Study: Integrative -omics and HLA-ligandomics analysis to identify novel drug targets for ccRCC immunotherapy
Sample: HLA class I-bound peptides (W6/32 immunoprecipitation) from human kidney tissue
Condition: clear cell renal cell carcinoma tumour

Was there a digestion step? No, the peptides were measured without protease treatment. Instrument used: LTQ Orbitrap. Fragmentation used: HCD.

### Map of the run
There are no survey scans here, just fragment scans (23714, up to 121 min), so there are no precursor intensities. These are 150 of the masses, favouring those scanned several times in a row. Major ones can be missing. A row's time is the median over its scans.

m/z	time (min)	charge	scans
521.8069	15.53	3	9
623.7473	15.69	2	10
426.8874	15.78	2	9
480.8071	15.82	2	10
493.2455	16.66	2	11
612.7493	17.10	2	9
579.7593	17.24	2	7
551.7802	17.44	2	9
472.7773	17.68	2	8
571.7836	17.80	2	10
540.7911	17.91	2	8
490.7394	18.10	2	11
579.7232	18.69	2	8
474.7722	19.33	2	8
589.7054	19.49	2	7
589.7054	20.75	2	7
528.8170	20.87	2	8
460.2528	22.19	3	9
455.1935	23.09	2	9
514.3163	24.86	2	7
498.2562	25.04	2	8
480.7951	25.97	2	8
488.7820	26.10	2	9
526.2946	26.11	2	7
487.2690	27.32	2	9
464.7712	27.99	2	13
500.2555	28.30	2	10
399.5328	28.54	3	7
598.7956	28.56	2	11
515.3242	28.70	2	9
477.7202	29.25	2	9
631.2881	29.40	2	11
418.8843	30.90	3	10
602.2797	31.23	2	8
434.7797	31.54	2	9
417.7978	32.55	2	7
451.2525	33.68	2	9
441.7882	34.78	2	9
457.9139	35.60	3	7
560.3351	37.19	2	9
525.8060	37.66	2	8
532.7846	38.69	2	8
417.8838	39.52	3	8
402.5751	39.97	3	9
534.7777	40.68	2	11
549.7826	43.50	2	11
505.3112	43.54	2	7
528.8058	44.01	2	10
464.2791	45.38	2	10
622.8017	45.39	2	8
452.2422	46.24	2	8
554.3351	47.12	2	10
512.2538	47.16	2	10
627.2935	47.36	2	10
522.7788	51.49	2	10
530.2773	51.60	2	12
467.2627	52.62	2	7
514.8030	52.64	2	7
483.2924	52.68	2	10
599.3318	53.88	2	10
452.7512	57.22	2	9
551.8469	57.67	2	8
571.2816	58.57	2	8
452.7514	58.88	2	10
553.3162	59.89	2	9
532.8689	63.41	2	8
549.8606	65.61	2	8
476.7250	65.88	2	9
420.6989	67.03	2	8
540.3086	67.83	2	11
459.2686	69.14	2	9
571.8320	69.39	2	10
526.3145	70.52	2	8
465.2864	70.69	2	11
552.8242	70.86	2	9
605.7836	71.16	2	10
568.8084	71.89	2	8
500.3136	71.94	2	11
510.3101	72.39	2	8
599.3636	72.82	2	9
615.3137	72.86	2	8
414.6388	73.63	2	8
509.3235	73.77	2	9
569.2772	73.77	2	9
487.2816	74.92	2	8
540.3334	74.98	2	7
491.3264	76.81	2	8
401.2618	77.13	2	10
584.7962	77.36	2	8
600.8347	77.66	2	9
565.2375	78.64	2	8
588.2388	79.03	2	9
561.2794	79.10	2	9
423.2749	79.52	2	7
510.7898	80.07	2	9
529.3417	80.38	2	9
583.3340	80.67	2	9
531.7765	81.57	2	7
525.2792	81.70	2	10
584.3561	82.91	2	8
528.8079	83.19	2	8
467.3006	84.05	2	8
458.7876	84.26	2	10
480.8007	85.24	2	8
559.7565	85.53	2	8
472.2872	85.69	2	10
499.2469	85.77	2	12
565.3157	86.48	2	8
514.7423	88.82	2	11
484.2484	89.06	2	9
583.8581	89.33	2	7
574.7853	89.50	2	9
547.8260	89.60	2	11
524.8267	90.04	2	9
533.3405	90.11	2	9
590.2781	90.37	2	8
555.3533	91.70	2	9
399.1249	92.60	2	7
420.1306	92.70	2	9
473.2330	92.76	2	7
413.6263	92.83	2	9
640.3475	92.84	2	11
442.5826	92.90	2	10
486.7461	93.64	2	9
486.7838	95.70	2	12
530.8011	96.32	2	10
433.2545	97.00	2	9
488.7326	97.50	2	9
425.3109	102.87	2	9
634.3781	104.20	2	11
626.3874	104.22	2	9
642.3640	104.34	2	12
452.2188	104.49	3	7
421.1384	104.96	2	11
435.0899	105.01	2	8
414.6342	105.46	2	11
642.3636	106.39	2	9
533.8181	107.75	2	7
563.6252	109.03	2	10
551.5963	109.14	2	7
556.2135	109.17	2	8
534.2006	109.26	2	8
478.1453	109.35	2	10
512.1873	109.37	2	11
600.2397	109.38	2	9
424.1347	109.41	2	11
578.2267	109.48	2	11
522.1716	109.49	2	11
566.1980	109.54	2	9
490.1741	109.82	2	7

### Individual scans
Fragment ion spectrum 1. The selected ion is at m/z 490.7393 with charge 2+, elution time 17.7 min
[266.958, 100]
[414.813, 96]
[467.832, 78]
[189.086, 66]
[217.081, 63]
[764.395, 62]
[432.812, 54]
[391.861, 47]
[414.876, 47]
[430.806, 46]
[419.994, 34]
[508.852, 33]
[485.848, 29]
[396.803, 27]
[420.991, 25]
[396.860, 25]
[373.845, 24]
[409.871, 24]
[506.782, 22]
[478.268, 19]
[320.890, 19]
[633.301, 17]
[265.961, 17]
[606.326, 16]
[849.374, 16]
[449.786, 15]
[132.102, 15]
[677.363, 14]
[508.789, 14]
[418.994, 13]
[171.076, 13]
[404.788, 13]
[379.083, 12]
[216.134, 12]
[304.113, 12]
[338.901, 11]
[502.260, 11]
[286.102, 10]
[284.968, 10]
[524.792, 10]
Leading candidate: SESAQSKML
Confidence: 0.99
Lower-ranked matches: nothing close
Peak annotations: {"y(1)+": 132.102, "a(2)+": 189.086, "b(2)+": 217.081, "b(3)-H2O+": 286.102, "b(3)+": 304.113, "y(4)+": 478.268, "y(5)+": 606.326, "y(6)+": 677.363, "y(7)+": 764.395, "b(8)+": 849.374}

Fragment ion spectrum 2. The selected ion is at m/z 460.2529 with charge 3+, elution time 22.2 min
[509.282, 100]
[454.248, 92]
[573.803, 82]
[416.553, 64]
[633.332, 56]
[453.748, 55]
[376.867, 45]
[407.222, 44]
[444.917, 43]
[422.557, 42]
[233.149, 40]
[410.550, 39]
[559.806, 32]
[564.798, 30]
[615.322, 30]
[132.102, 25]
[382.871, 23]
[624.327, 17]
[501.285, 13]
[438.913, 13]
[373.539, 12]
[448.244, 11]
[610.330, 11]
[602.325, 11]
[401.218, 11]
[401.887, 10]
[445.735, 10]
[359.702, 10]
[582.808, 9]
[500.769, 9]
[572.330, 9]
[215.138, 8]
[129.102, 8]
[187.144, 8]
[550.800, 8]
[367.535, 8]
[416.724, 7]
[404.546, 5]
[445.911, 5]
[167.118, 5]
Leading candidate: RRYLENGKETL
Confidence: 0.99
Lower-ranked matches: nothing close
Peak annotations: {"y(1)+": 132.102, "y(2)-H2O+": 215.138, "y(2)+": 233.149, "b(5)++": 359.702, "b(6)++": 416.724, "p-H2O+++": 454.248, "b(8)-NH3++": 500.769, "b(8)++": 509.282, "b(9)-H2O++": 564.798, "b(4)-NH3+": 572.330, "b(9)++": 573.803, "b(10)-H2O++": 615.322, "b(10)++": 624.327}

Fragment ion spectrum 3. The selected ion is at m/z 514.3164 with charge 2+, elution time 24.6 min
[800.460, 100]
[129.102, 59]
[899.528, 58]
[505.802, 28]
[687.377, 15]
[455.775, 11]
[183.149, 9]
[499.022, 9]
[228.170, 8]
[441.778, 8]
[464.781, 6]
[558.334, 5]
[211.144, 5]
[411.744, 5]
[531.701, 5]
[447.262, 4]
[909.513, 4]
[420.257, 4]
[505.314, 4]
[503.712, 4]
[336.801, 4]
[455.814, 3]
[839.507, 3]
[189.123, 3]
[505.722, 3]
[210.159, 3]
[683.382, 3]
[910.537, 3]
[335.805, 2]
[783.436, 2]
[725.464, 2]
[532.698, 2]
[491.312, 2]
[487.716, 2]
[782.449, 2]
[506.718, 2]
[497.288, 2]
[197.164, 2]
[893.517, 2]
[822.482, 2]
Leading candidate: KVLERVNAV
Confidence: 0.99
Lower-ranked matches: nothing close
Peak annotations: {"y(2)+": 189.123, "b(2)-H2O+": 210.159, "b(2)-NH3+": 211.144, "b(2)+": 228.170, "b(7)-NH3++": 411.744, "b(7)++": 420.257, "b(8)-NH3++": 447.262, "b(8)++": 455.775, "p-H2O++": 505.314, "p-NH3++": 505.802, "y(5)+": 558.334, "y(6)+": 687.377, "b(6)+": 725.464, "y(7)-H2O+": 782.449, "y(7)-NH3+": 783.436, "y(7)+": 800.460, "b(7)-NH3+": 822.482, "b(7)+": 839.507, "b(8)-NH3+": 893.517, "y(8)+": 899.528, "b(8)+": 910.537}

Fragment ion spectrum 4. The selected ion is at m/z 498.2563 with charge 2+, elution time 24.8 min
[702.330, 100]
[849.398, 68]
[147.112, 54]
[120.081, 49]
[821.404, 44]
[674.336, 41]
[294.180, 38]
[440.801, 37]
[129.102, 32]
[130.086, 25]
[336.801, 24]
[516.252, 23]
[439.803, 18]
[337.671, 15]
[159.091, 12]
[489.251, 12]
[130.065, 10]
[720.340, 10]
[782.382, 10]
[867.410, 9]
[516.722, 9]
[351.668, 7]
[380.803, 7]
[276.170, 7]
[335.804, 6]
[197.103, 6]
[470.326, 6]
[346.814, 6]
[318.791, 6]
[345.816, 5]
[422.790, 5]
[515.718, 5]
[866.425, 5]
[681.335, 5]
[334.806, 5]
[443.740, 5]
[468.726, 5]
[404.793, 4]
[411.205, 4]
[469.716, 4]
Leading candidate: GRTGGSWFK
Confidence: 0.99
Lower-ranked matches: nothing close
Peak annotations: {"imm(F)": 120.081, "y(1)-H2O+": 129.102, "y(1)-NH3+": 130.086, "y(1)+": 147.112, "imm(W)": 159.091, "b(2)-NH3+": 197.103, "y(2)-H2O+": 276.170, "y(2)+": 294.180, "b(7)++": 351.668, "b(5)-H2O+": 411.205, "p-H2O++": 489.251, "b(6)+": 516.252, "a(7)+": 674.336, "y(6)+": 681.335, "b(7)+": 702.330, "y(7)+": 782.382, "a(8)+": 821.404, "b(8)+": 849.398}

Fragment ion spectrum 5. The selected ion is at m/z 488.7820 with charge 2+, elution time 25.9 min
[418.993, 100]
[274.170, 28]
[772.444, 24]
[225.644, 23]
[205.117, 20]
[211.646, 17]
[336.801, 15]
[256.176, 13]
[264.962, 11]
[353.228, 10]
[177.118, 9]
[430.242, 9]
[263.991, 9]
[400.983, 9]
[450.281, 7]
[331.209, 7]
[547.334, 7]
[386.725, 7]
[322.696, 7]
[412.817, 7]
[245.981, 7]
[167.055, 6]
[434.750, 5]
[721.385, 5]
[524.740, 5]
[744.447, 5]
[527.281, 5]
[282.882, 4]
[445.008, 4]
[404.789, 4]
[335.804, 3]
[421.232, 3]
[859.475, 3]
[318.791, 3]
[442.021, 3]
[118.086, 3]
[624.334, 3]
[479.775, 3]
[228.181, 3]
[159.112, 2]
Leading candidate: RVPPPPQSV
Confidence: 0.99
Lower-ranked matches: nothing close
Peak annotations: {"y(1)+": 118.086, "y(2)+": 205.117, "b(4)++": 225.644, "a(2)+": 228.181, "b(2)+": 256.176, "b(5)++": 274.170, "b(6)++": 322.696, "b(3)+": 353.228, "b(7)++": 386.725, "b(8)-H2O++": 421.232, "b(8)++": 430.242, "b(4)+": 450.281, "p-H2O++": 479.775, "y(5)+": 527.281, "b(5)+": 547.334, "y(6)+": 624.334, "y(7)+": 721.385, "a(7)+": 744.447, "b(7)+": 772.444, "b(8)+": 859.475}

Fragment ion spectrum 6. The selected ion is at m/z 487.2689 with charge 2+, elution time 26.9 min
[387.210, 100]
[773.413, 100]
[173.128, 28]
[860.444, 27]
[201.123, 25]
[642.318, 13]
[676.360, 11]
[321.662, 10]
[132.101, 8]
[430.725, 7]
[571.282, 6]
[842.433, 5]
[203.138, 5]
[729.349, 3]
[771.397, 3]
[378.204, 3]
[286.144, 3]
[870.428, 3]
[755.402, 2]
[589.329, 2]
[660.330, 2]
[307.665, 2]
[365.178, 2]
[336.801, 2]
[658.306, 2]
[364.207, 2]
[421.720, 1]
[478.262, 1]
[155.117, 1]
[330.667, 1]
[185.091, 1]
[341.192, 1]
Leading candidate: ISPSRTEAL
Confidence: 0.99
Lower-ranked matches: nothing close
Peak annotations: {"y(1)+": 132.101, "a(2)+": 173.128, "internal-SP": 185.091, "b(2)+": 201.123, "y(2)+": 203.138, "internal-PSR": 341.192, "y(7)-H2O++": 378.204, "y(7)++": 387.210, "b(8)++": 421.720, "y(8)++": 430.725, "p-H2O++": 478.262, "internal-PSRTE": 571.282, "y(5)+": 589.329, "internal-PSRTEA": 642.318, "y(6)+": 676.360, "y(7)-H2O+": 755.402, "b(7)+": 771.397, "y(7)+": 773.413, "b(8)+": 842.433, "y(8)+": 860.444}

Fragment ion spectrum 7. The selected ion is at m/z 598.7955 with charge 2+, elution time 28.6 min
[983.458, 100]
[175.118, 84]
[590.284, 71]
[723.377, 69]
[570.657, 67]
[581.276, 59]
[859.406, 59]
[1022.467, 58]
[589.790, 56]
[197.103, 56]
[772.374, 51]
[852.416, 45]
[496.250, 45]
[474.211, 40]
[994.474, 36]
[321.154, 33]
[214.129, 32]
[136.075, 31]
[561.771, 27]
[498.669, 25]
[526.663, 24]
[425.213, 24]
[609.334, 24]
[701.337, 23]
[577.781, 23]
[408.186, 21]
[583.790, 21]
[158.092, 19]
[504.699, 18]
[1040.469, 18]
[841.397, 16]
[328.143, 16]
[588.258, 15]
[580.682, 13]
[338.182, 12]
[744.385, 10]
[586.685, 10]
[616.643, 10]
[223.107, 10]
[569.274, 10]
Leading candidate: GRMENLASYR
Confidence: 0.99
Lower-ranked matches: nothing close
Peak annotations: {"imm(Y)": 136.075, "y(1)-NH3+": 158.092, "y(1)+": 175.118, "b(2)-NH3+": 197.103, "b(2)+": 214.129, "y(2)-NH3+": 321.154, "b(3)-NH3+": 328.143, "y(2)+": 338.182, "y(3)-NH3+": 408.186, "y(3)+": 425.213, "b(4)+": 474.211, "y(4)+": 496.250, "y(9)-NH3++": 561.771, "b(5)+": 588.258, "p-H2O++": 589.790, "p-NH3++": 590.284, "y(5)+": 609.334, "b(6)+": 701.337, "y(6)+": 723.377, "a(7)+": 744.385, "b(7)+": 772.374, "b(8)-H2O+": 841.397, "y(7)+": 852.416, "b(8)+": 859.406, "y(8)+": 983.458, "a(9)+": 994.474, "b(9)+": 1022.467}

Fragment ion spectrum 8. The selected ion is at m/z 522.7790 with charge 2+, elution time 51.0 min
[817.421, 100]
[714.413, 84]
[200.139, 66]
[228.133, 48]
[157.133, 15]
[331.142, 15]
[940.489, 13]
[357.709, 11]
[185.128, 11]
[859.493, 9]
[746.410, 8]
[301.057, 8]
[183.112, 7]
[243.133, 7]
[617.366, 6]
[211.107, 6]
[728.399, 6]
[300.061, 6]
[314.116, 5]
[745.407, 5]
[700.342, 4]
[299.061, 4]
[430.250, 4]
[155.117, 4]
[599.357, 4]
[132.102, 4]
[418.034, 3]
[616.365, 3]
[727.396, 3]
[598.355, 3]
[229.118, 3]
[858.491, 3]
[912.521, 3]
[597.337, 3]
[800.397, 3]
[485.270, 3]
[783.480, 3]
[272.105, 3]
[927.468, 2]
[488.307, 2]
Leading candidate: NLCPTRIEV
Confidence: 0.99
Lower-ranked matches: nothing close
Peak annotations: {"a(2)+": 200.139, "b(2)-NH3+": 211.107, "b(2)+": 228.133, "y(2)-H2O+": 229.118, "internal-IE": 243.133, "b(3)-NH3+": 314.116, "b(3)+": 331.142, "y(6)++": 357.709, "internal-PTRIE": 597.337, "y(5)+": 617.366, "y(6)+": 714.413, "y(7)-NH3+": 800.397, "y(7)+": 817.421, "b(8)+": 927.468}
Probably co-isolated: ALIEQKVEL (2+), giving y(1)+ 132.102, b(2)+ 185.128, y(4)+ 488.307, y(5)+ 616.365, y(6)+ 745.407, y(7)+ 858.491

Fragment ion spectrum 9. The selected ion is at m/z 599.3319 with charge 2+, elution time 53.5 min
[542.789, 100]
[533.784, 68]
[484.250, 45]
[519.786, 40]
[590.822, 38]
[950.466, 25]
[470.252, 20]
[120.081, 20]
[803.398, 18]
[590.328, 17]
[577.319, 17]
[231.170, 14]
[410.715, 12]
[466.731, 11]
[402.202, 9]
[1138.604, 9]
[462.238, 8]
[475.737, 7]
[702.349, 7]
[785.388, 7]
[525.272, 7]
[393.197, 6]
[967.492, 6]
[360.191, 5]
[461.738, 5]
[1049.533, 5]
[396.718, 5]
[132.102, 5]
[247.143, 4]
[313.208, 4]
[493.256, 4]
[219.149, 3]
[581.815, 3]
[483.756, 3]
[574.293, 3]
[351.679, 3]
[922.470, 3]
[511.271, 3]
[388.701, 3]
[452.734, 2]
Leading candidate: RRFMQTFVL
Confidence: 0.99
Lower-ranked matches: nothing close
Peak annotations: {"imm(F)": 120.081, "y(1)+": 132.102, "internal-FV-CO": 219.149, "y(2)+": 231.170, "internal-FV": 247.143, "b(2)+": 313.208, "b(5)-NH3++": 351.679, "b(5)++": 360.191, "b(6)-NH3++": 402.202, "b(6)++": 410.715, "b(7)-NH3++": 475.737, "b(7)++": 484.250, "b(8)-NH3++": 525.272, "b(8)++": 533.784, "b(4)-NH3+": 574.293, "p-H2O++": 590.328, "p-NH3++": 590.822, "b(5)-NH3+": 702.349, "b(6)-NH3+": 803.398, "b(7)-NH3+": 950.466, "b(7)+": 967.492, "b(8)-NH3+": 1049.533}

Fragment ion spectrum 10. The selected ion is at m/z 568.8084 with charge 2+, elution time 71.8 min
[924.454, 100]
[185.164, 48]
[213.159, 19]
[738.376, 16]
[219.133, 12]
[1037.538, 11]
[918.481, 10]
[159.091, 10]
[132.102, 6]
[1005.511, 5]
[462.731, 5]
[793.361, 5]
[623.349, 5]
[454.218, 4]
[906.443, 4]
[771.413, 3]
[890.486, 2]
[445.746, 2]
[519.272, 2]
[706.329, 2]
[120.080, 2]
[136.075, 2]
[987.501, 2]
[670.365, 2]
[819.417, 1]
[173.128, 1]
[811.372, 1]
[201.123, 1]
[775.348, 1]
Leading candidate: VLWDRTFSL
Confidence: 0.99
Lower-ranked matches: nothing close
Peak annotations: {"imm(F)": 120.080, "y(1)+": 132.102, "imm(W)": 159.091, "a(2)+": 185.164, "y(2)-H2O+": 201.123, "b(2)+": 213.159, "y(2)+": 219.133, "y(7)-NH3++": 454.218, "y(7)++": 462.731, "y(8)++": 519.272, "y(5)+": 623.349, "b(5)+": 670.365, "y(6)+": 738.376, "b(6)+": 771.413, "a(7)+": 890.486, "y(7)-H2O+": 906.443, "b(7)+": 918.481, "y(7)+": 924.454, "b(8)-H2O+": 987.501, "b(8)+": 1005.511, "y(8)+": 1037.538}

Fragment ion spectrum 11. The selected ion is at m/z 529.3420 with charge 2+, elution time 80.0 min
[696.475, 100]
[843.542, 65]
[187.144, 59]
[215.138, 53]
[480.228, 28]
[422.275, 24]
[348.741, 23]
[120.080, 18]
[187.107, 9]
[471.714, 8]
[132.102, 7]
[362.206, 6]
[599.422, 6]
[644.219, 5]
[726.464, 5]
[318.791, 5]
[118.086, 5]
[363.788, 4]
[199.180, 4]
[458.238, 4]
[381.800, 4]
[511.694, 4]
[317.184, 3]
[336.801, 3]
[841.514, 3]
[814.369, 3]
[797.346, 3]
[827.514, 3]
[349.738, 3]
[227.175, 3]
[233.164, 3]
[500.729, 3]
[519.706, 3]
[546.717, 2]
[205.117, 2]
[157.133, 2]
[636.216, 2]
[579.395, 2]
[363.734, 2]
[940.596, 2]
Leading candidate: TLFPVRLLV
Confidence: 0.99
Lower-ranked matches: nothing close
Peak annotations: {"y(1)+": 118.086, "imm(F)": 120.080, "a(2)+": 187.144, "internal-LL-CO": 199.180, "b(2)+": 215.138, "internal-LL": 227.175, "y(6)++": 348.741, "b(3)+": 362.206, "y(7)++": 422.275, "internal-PVRLL": 579.395, "y(5)+": 599.422, "y(6)+": 696.475, "b(7)+": 827.514, "y(7)+": 843.542, "b(8)+": 940.596}

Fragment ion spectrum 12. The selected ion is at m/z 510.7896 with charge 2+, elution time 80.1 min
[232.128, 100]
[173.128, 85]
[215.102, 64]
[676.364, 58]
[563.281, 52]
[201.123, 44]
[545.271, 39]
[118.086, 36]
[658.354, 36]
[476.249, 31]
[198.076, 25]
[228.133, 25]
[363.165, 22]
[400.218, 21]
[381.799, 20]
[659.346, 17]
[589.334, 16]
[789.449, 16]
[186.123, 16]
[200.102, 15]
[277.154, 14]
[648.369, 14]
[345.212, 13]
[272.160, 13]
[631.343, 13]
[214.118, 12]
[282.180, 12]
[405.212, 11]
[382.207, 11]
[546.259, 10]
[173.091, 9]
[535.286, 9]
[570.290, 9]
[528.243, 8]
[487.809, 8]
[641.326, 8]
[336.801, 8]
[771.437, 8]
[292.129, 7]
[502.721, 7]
Leading candidate: SLAQYLINV
Confidence: 0.99
Lower-ranked matches: nothing close
Peak annotations: {"y(1)+": 118.086, "a(2)+": 173.128, "internal-AQ": 200.102, "b(2)+": 201.123, "y(2)-H2O+": 214.118, "y(2)-NH3+": 215.102, "internal-IN": 228.133, "y(2)+": 232.128, "b(3)+": 272.160, "internal-YL": 277.154, "internal-QY": 292.129, "y(3)+": 345.212, "internal-AQY": 363.165, "b(4)-H2O+": 382.207, "b(4)+": 400.218, "internal-QYL": 405.212, "internal-LAQY": 476.249, "a(5)+": 535.286, "b(5)-H2O+": 545.271, "b(5)-NH3+": 546.259, "b(5)+": 563.281, "a(6)+": 648.369, "b(6)-H2O+": 658.354, "b(6)+": 676.364, "b(7)-H2O+": 771.437, "b(7)+": 789.449}

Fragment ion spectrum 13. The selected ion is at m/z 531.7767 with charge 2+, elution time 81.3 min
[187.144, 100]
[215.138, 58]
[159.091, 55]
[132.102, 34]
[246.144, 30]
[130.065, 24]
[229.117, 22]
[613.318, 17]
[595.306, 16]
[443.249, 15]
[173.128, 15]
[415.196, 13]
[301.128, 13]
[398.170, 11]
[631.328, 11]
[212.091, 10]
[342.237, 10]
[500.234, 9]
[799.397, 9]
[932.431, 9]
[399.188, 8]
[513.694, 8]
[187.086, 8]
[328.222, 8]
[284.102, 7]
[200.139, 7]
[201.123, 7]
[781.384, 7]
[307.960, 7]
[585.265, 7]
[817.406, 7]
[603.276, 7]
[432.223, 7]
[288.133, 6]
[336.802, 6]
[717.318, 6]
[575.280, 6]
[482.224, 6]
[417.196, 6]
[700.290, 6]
Leading candidate: TLLDSTWNL
Confidence: 0.99
Lower-ranked matches: nothing close
Peak annotations: {"y(1)+": 132.102, "imm(W)": 159.091, "a(2)+": 187.144, "b(2)+": 215.138, "y(2)-NH3+": 229.117, "y(2)+": 246.144, "internal-TW": 288.133, "internal-WN": 301.128, "b(3)+": 328.222, "y(3)-NH3+": 415.196, "internal-LDST": 417.196, "y(3)+": 432.223, "b(4)+": 443.249, "y(5)-NH3+": 603.276, "b(6)-H2O+": 613.318, "b(6)+": 631.328, "y(6)-H2O+": 717.318, "b(7)-H2O+": 799.397, "b(7)+": 817.406}

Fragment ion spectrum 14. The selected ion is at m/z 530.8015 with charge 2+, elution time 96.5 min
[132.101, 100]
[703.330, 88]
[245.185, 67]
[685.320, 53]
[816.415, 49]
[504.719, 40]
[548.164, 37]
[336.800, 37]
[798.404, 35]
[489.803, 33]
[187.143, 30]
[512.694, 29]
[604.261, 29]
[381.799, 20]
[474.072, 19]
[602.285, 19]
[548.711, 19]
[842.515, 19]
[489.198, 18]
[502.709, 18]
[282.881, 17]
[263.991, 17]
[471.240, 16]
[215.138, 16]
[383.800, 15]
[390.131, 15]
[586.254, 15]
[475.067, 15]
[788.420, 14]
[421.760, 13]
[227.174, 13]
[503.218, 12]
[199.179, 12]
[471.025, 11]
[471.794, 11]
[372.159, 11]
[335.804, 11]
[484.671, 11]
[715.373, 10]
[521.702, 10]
Leading candidate: TLMEEVLLL
Confidence: 0.99
Lower-ranked matches: nothing close
Peak annotations: {"y(1)+": 132.101, "a(2)+": 187.143, "b(2)+": 215.138, "y(2)-H2O+": 227.174, "y(2)+": 245.185, "internal-MEE": 390.131, "internal-EEVL": 471.240, "internal-MEEV": 489.198, "internal-LMEE": 503.218, "b(5)-H2O+": 586.254, "b(5)+": 604.261, "b(6)-H2O+": 685.320, "b(6)+": 703.330, "a(7)+": 788.420, "b(7)-H2O+": 798.404, "b(7)+": 816.415}

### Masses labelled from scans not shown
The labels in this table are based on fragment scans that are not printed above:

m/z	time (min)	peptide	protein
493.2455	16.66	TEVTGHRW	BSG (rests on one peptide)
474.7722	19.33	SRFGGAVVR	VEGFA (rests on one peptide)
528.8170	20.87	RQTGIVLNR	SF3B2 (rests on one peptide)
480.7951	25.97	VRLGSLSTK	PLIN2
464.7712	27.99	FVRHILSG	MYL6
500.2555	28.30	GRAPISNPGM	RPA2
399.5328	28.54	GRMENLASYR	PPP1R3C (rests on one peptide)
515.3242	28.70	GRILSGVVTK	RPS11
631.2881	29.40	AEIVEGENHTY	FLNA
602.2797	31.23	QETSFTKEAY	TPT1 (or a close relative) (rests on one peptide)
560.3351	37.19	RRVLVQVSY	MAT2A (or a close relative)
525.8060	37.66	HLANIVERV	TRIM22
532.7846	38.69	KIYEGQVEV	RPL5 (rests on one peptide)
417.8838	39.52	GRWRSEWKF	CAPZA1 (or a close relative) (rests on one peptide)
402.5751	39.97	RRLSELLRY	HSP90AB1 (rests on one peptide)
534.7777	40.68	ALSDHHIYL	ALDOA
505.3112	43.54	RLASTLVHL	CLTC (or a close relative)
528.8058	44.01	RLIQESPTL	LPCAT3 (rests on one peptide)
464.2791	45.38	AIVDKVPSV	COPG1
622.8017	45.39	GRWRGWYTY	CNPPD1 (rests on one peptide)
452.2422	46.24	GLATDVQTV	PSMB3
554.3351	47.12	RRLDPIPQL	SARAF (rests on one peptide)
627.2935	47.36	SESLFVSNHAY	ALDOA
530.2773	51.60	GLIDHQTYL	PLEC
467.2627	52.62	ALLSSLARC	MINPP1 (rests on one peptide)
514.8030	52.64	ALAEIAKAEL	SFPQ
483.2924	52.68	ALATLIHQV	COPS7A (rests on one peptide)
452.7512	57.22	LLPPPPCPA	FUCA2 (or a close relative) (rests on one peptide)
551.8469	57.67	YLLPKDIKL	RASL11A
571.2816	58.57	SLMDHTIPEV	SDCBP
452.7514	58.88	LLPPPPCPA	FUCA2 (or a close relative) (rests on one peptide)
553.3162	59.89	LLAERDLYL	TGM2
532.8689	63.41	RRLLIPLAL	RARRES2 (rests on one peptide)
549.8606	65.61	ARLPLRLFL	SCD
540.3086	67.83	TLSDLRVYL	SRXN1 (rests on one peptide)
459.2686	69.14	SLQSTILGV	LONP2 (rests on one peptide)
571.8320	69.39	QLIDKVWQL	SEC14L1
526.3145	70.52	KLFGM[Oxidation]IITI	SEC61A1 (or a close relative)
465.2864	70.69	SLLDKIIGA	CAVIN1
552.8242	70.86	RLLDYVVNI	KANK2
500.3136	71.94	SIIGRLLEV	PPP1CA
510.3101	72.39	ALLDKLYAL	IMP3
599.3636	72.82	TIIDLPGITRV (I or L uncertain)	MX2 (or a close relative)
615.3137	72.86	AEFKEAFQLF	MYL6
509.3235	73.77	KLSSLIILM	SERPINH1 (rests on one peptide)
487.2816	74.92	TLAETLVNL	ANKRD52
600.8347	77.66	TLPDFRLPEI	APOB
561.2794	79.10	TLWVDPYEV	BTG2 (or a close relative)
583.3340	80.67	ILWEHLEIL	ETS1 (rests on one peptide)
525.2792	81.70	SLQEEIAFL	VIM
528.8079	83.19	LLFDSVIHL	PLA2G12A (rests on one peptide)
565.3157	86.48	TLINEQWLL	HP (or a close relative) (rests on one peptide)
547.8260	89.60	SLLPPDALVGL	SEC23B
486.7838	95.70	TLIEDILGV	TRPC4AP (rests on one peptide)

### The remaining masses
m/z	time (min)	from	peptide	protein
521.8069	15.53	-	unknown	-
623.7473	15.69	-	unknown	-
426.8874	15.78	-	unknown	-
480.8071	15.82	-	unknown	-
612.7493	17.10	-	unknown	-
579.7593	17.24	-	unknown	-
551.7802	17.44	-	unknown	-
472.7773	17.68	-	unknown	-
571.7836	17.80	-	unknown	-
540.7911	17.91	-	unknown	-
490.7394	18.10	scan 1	SESAQSKML	HLA-DRB1 (or a close relative)
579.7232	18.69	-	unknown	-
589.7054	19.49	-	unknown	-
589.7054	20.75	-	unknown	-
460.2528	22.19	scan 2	RRYLENGKETL	HLA-A (or a close relative)
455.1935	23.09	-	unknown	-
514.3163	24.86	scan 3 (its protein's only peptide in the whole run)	KVLERVNAV	PSME2 (rests on one peptide)
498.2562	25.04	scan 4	GRTGGSWFK	ATP1B1
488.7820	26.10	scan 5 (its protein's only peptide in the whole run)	RVPPPPQSV	SHC1 (rests on one peptide)
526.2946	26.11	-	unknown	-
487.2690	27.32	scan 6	ISPSRTEAL	HLA-DQB2 (or a close relative)
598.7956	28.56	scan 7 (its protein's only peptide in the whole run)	GRMENLASYR	PPP1R3C (rests on one peptide)
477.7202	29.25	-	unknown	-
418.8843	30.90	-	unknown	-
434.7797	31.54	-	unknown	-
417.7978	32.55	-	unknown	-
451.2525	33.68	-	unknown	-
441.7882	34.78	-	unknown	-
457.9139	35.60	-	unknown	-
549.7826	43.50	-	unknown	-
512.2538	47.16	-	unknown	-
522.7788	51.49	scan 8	NLCPTRIEV	SPATS2L
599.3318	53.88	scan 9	RRFMQTFVL	G3BP1
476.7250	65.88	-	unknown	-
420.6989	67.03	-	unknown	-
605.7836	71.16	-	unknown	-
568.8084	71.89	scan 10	VLWDRTFSL	STAT1
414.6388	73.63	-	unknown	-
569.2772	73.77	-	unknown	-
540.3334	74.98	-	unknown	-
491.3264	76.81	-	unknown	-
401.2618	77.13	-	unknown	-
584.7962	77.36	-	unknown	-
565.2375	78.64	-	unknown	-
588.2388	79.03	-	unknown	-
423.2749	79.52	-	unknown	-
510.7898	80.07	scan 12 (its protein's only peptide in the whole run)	SLAQYLINV	PCBP2 (rests on one peptide)
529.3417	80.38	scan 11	TLFPVRLLV	LPCAT1
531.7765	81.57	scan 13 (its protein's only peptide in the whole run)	TLLDSTWNL	FKBP9 (rests on one peptide)
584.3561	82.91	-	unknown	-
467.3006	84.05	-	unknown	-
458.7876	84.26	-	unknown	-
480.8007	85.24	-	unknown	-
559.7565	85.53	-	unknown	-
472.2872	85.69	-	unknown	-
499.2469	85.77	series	likely an ethoxylated polymer, one of a series with steps of C2H4O	-
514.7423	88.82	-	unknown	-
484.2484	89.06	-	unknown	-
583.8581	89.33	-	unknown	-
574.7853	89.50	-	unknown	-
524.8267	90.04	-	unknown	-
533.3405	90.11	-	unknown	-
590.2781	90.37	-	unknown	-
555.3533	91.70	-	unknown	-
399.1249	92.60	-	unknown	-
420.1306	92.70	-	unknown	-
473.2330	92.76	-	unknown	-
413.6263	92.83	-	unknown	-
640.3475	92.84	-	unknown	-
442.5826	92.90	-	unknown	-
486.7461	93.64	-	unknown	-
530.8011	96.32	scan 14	TLMEEVLLL	GOLPH3L (or a close relative)
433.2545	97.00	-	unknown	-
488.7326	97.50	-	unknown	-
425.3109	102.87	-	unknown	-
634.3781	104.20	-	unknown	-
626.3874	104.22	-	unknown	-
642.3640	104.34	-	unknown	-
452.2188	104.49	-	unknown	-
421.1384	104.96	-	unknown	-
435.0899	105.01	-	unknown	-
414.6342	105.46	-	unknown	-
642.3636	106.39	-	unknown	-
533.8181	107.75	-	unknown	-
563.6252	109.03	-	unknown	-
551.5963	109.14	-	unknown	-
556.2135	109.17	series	likely an ethoxylated polymer, one of a series with steps of C2H4O	-
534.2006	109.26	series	likely an ethoxylated polymer, one of a series with steps of C2H4O	-
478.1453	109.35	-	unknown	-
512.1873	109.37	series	likely an ethoxylated polymer, one of a series with steps of C2H4O	-
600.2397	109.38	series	likely an ethoxylated polymer, one of a series with steps of C2H4O	-
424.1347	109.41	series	likely an ethoxylated polymer, one of a series with steps of C2H4O	-
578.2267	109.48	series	likely an ethoxylated polymer, one of a series with steps of C2H4O	-
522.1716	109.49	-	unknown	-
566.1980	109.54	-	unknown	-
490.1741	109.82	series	likely an ethoxylated polymer, one of a series with steps of C2H4O	-

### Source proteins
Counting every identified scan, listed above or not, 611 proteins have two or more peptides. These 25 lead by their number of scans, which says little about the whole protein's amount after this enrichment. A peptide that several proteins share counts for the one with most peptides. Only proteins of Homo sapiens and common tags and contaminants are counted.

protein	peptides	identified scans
Vimentin (VIM, P08670)	15	53
Fructose-bisphosphate aldolase A (ALDOA, P04075)	8	42
Protein NDRG1 (NDRG1, Q92597)	2	38
Myosin-9 (MYH9, P35579)	14	34
Cytoplasmic FMR1-interacting protein 1 (CYFIP1, Q7L576)	10	34
Filamin-A (FLNA, P21333)	9	34
Clathrin heavy chain 1 (CLTC, Q00610)	10	31
Apolipoprotein L1 (APOL1, O14791)	3	30
Plectin (PLEC, Q15149)	11	29
HLA class I histocompatibility antigen, B alpha chain (HLA-B, P01889)	9	28
Glutathione peroxidase 3 (GPX3, P22352)	4	28
Signal transducer and activator of transcription 1-alpha/beta (STAT1, P42224)	7	27
Apolipoprotein B-100 (APOB, P04114)	10	26
Poly(rC)-binding protein 1 (PCBP1, Q15365) (or a close relative)	2	26
Myosin light polypeptide 6 (MYL6, P60660)	6	25
Sequestosome-1 (SQSTM1, Q13501)	8	24
Actin, cytoplasmic 2 (ACTG1, P63261) (or a close relative)	7	24
SEC14-like protein 1 (SEC14L1, Q92503)	2	24
HLA class I histocompatibility antigen, A alpha chain (HLA-A, P04439)	4	23
Spectrin alpha chain, non-erythrocytic 1 (SPTAN1, Q13813)	10	22
Heme oxygenase 1 (HMOX1, P09601)	6	21
Coatomer subunit gamma-1 (COPG1, Q9Y678)	4	21
Spectrin beta chain, non-erythrocytic 1 (SPTBN1, Q01082)	7	19
Syntenin-1 (SDCBP, O00560)	2	19
Chromodomain-helicase-DNA-binding protein 4 (CHD4, Q14839)	6	18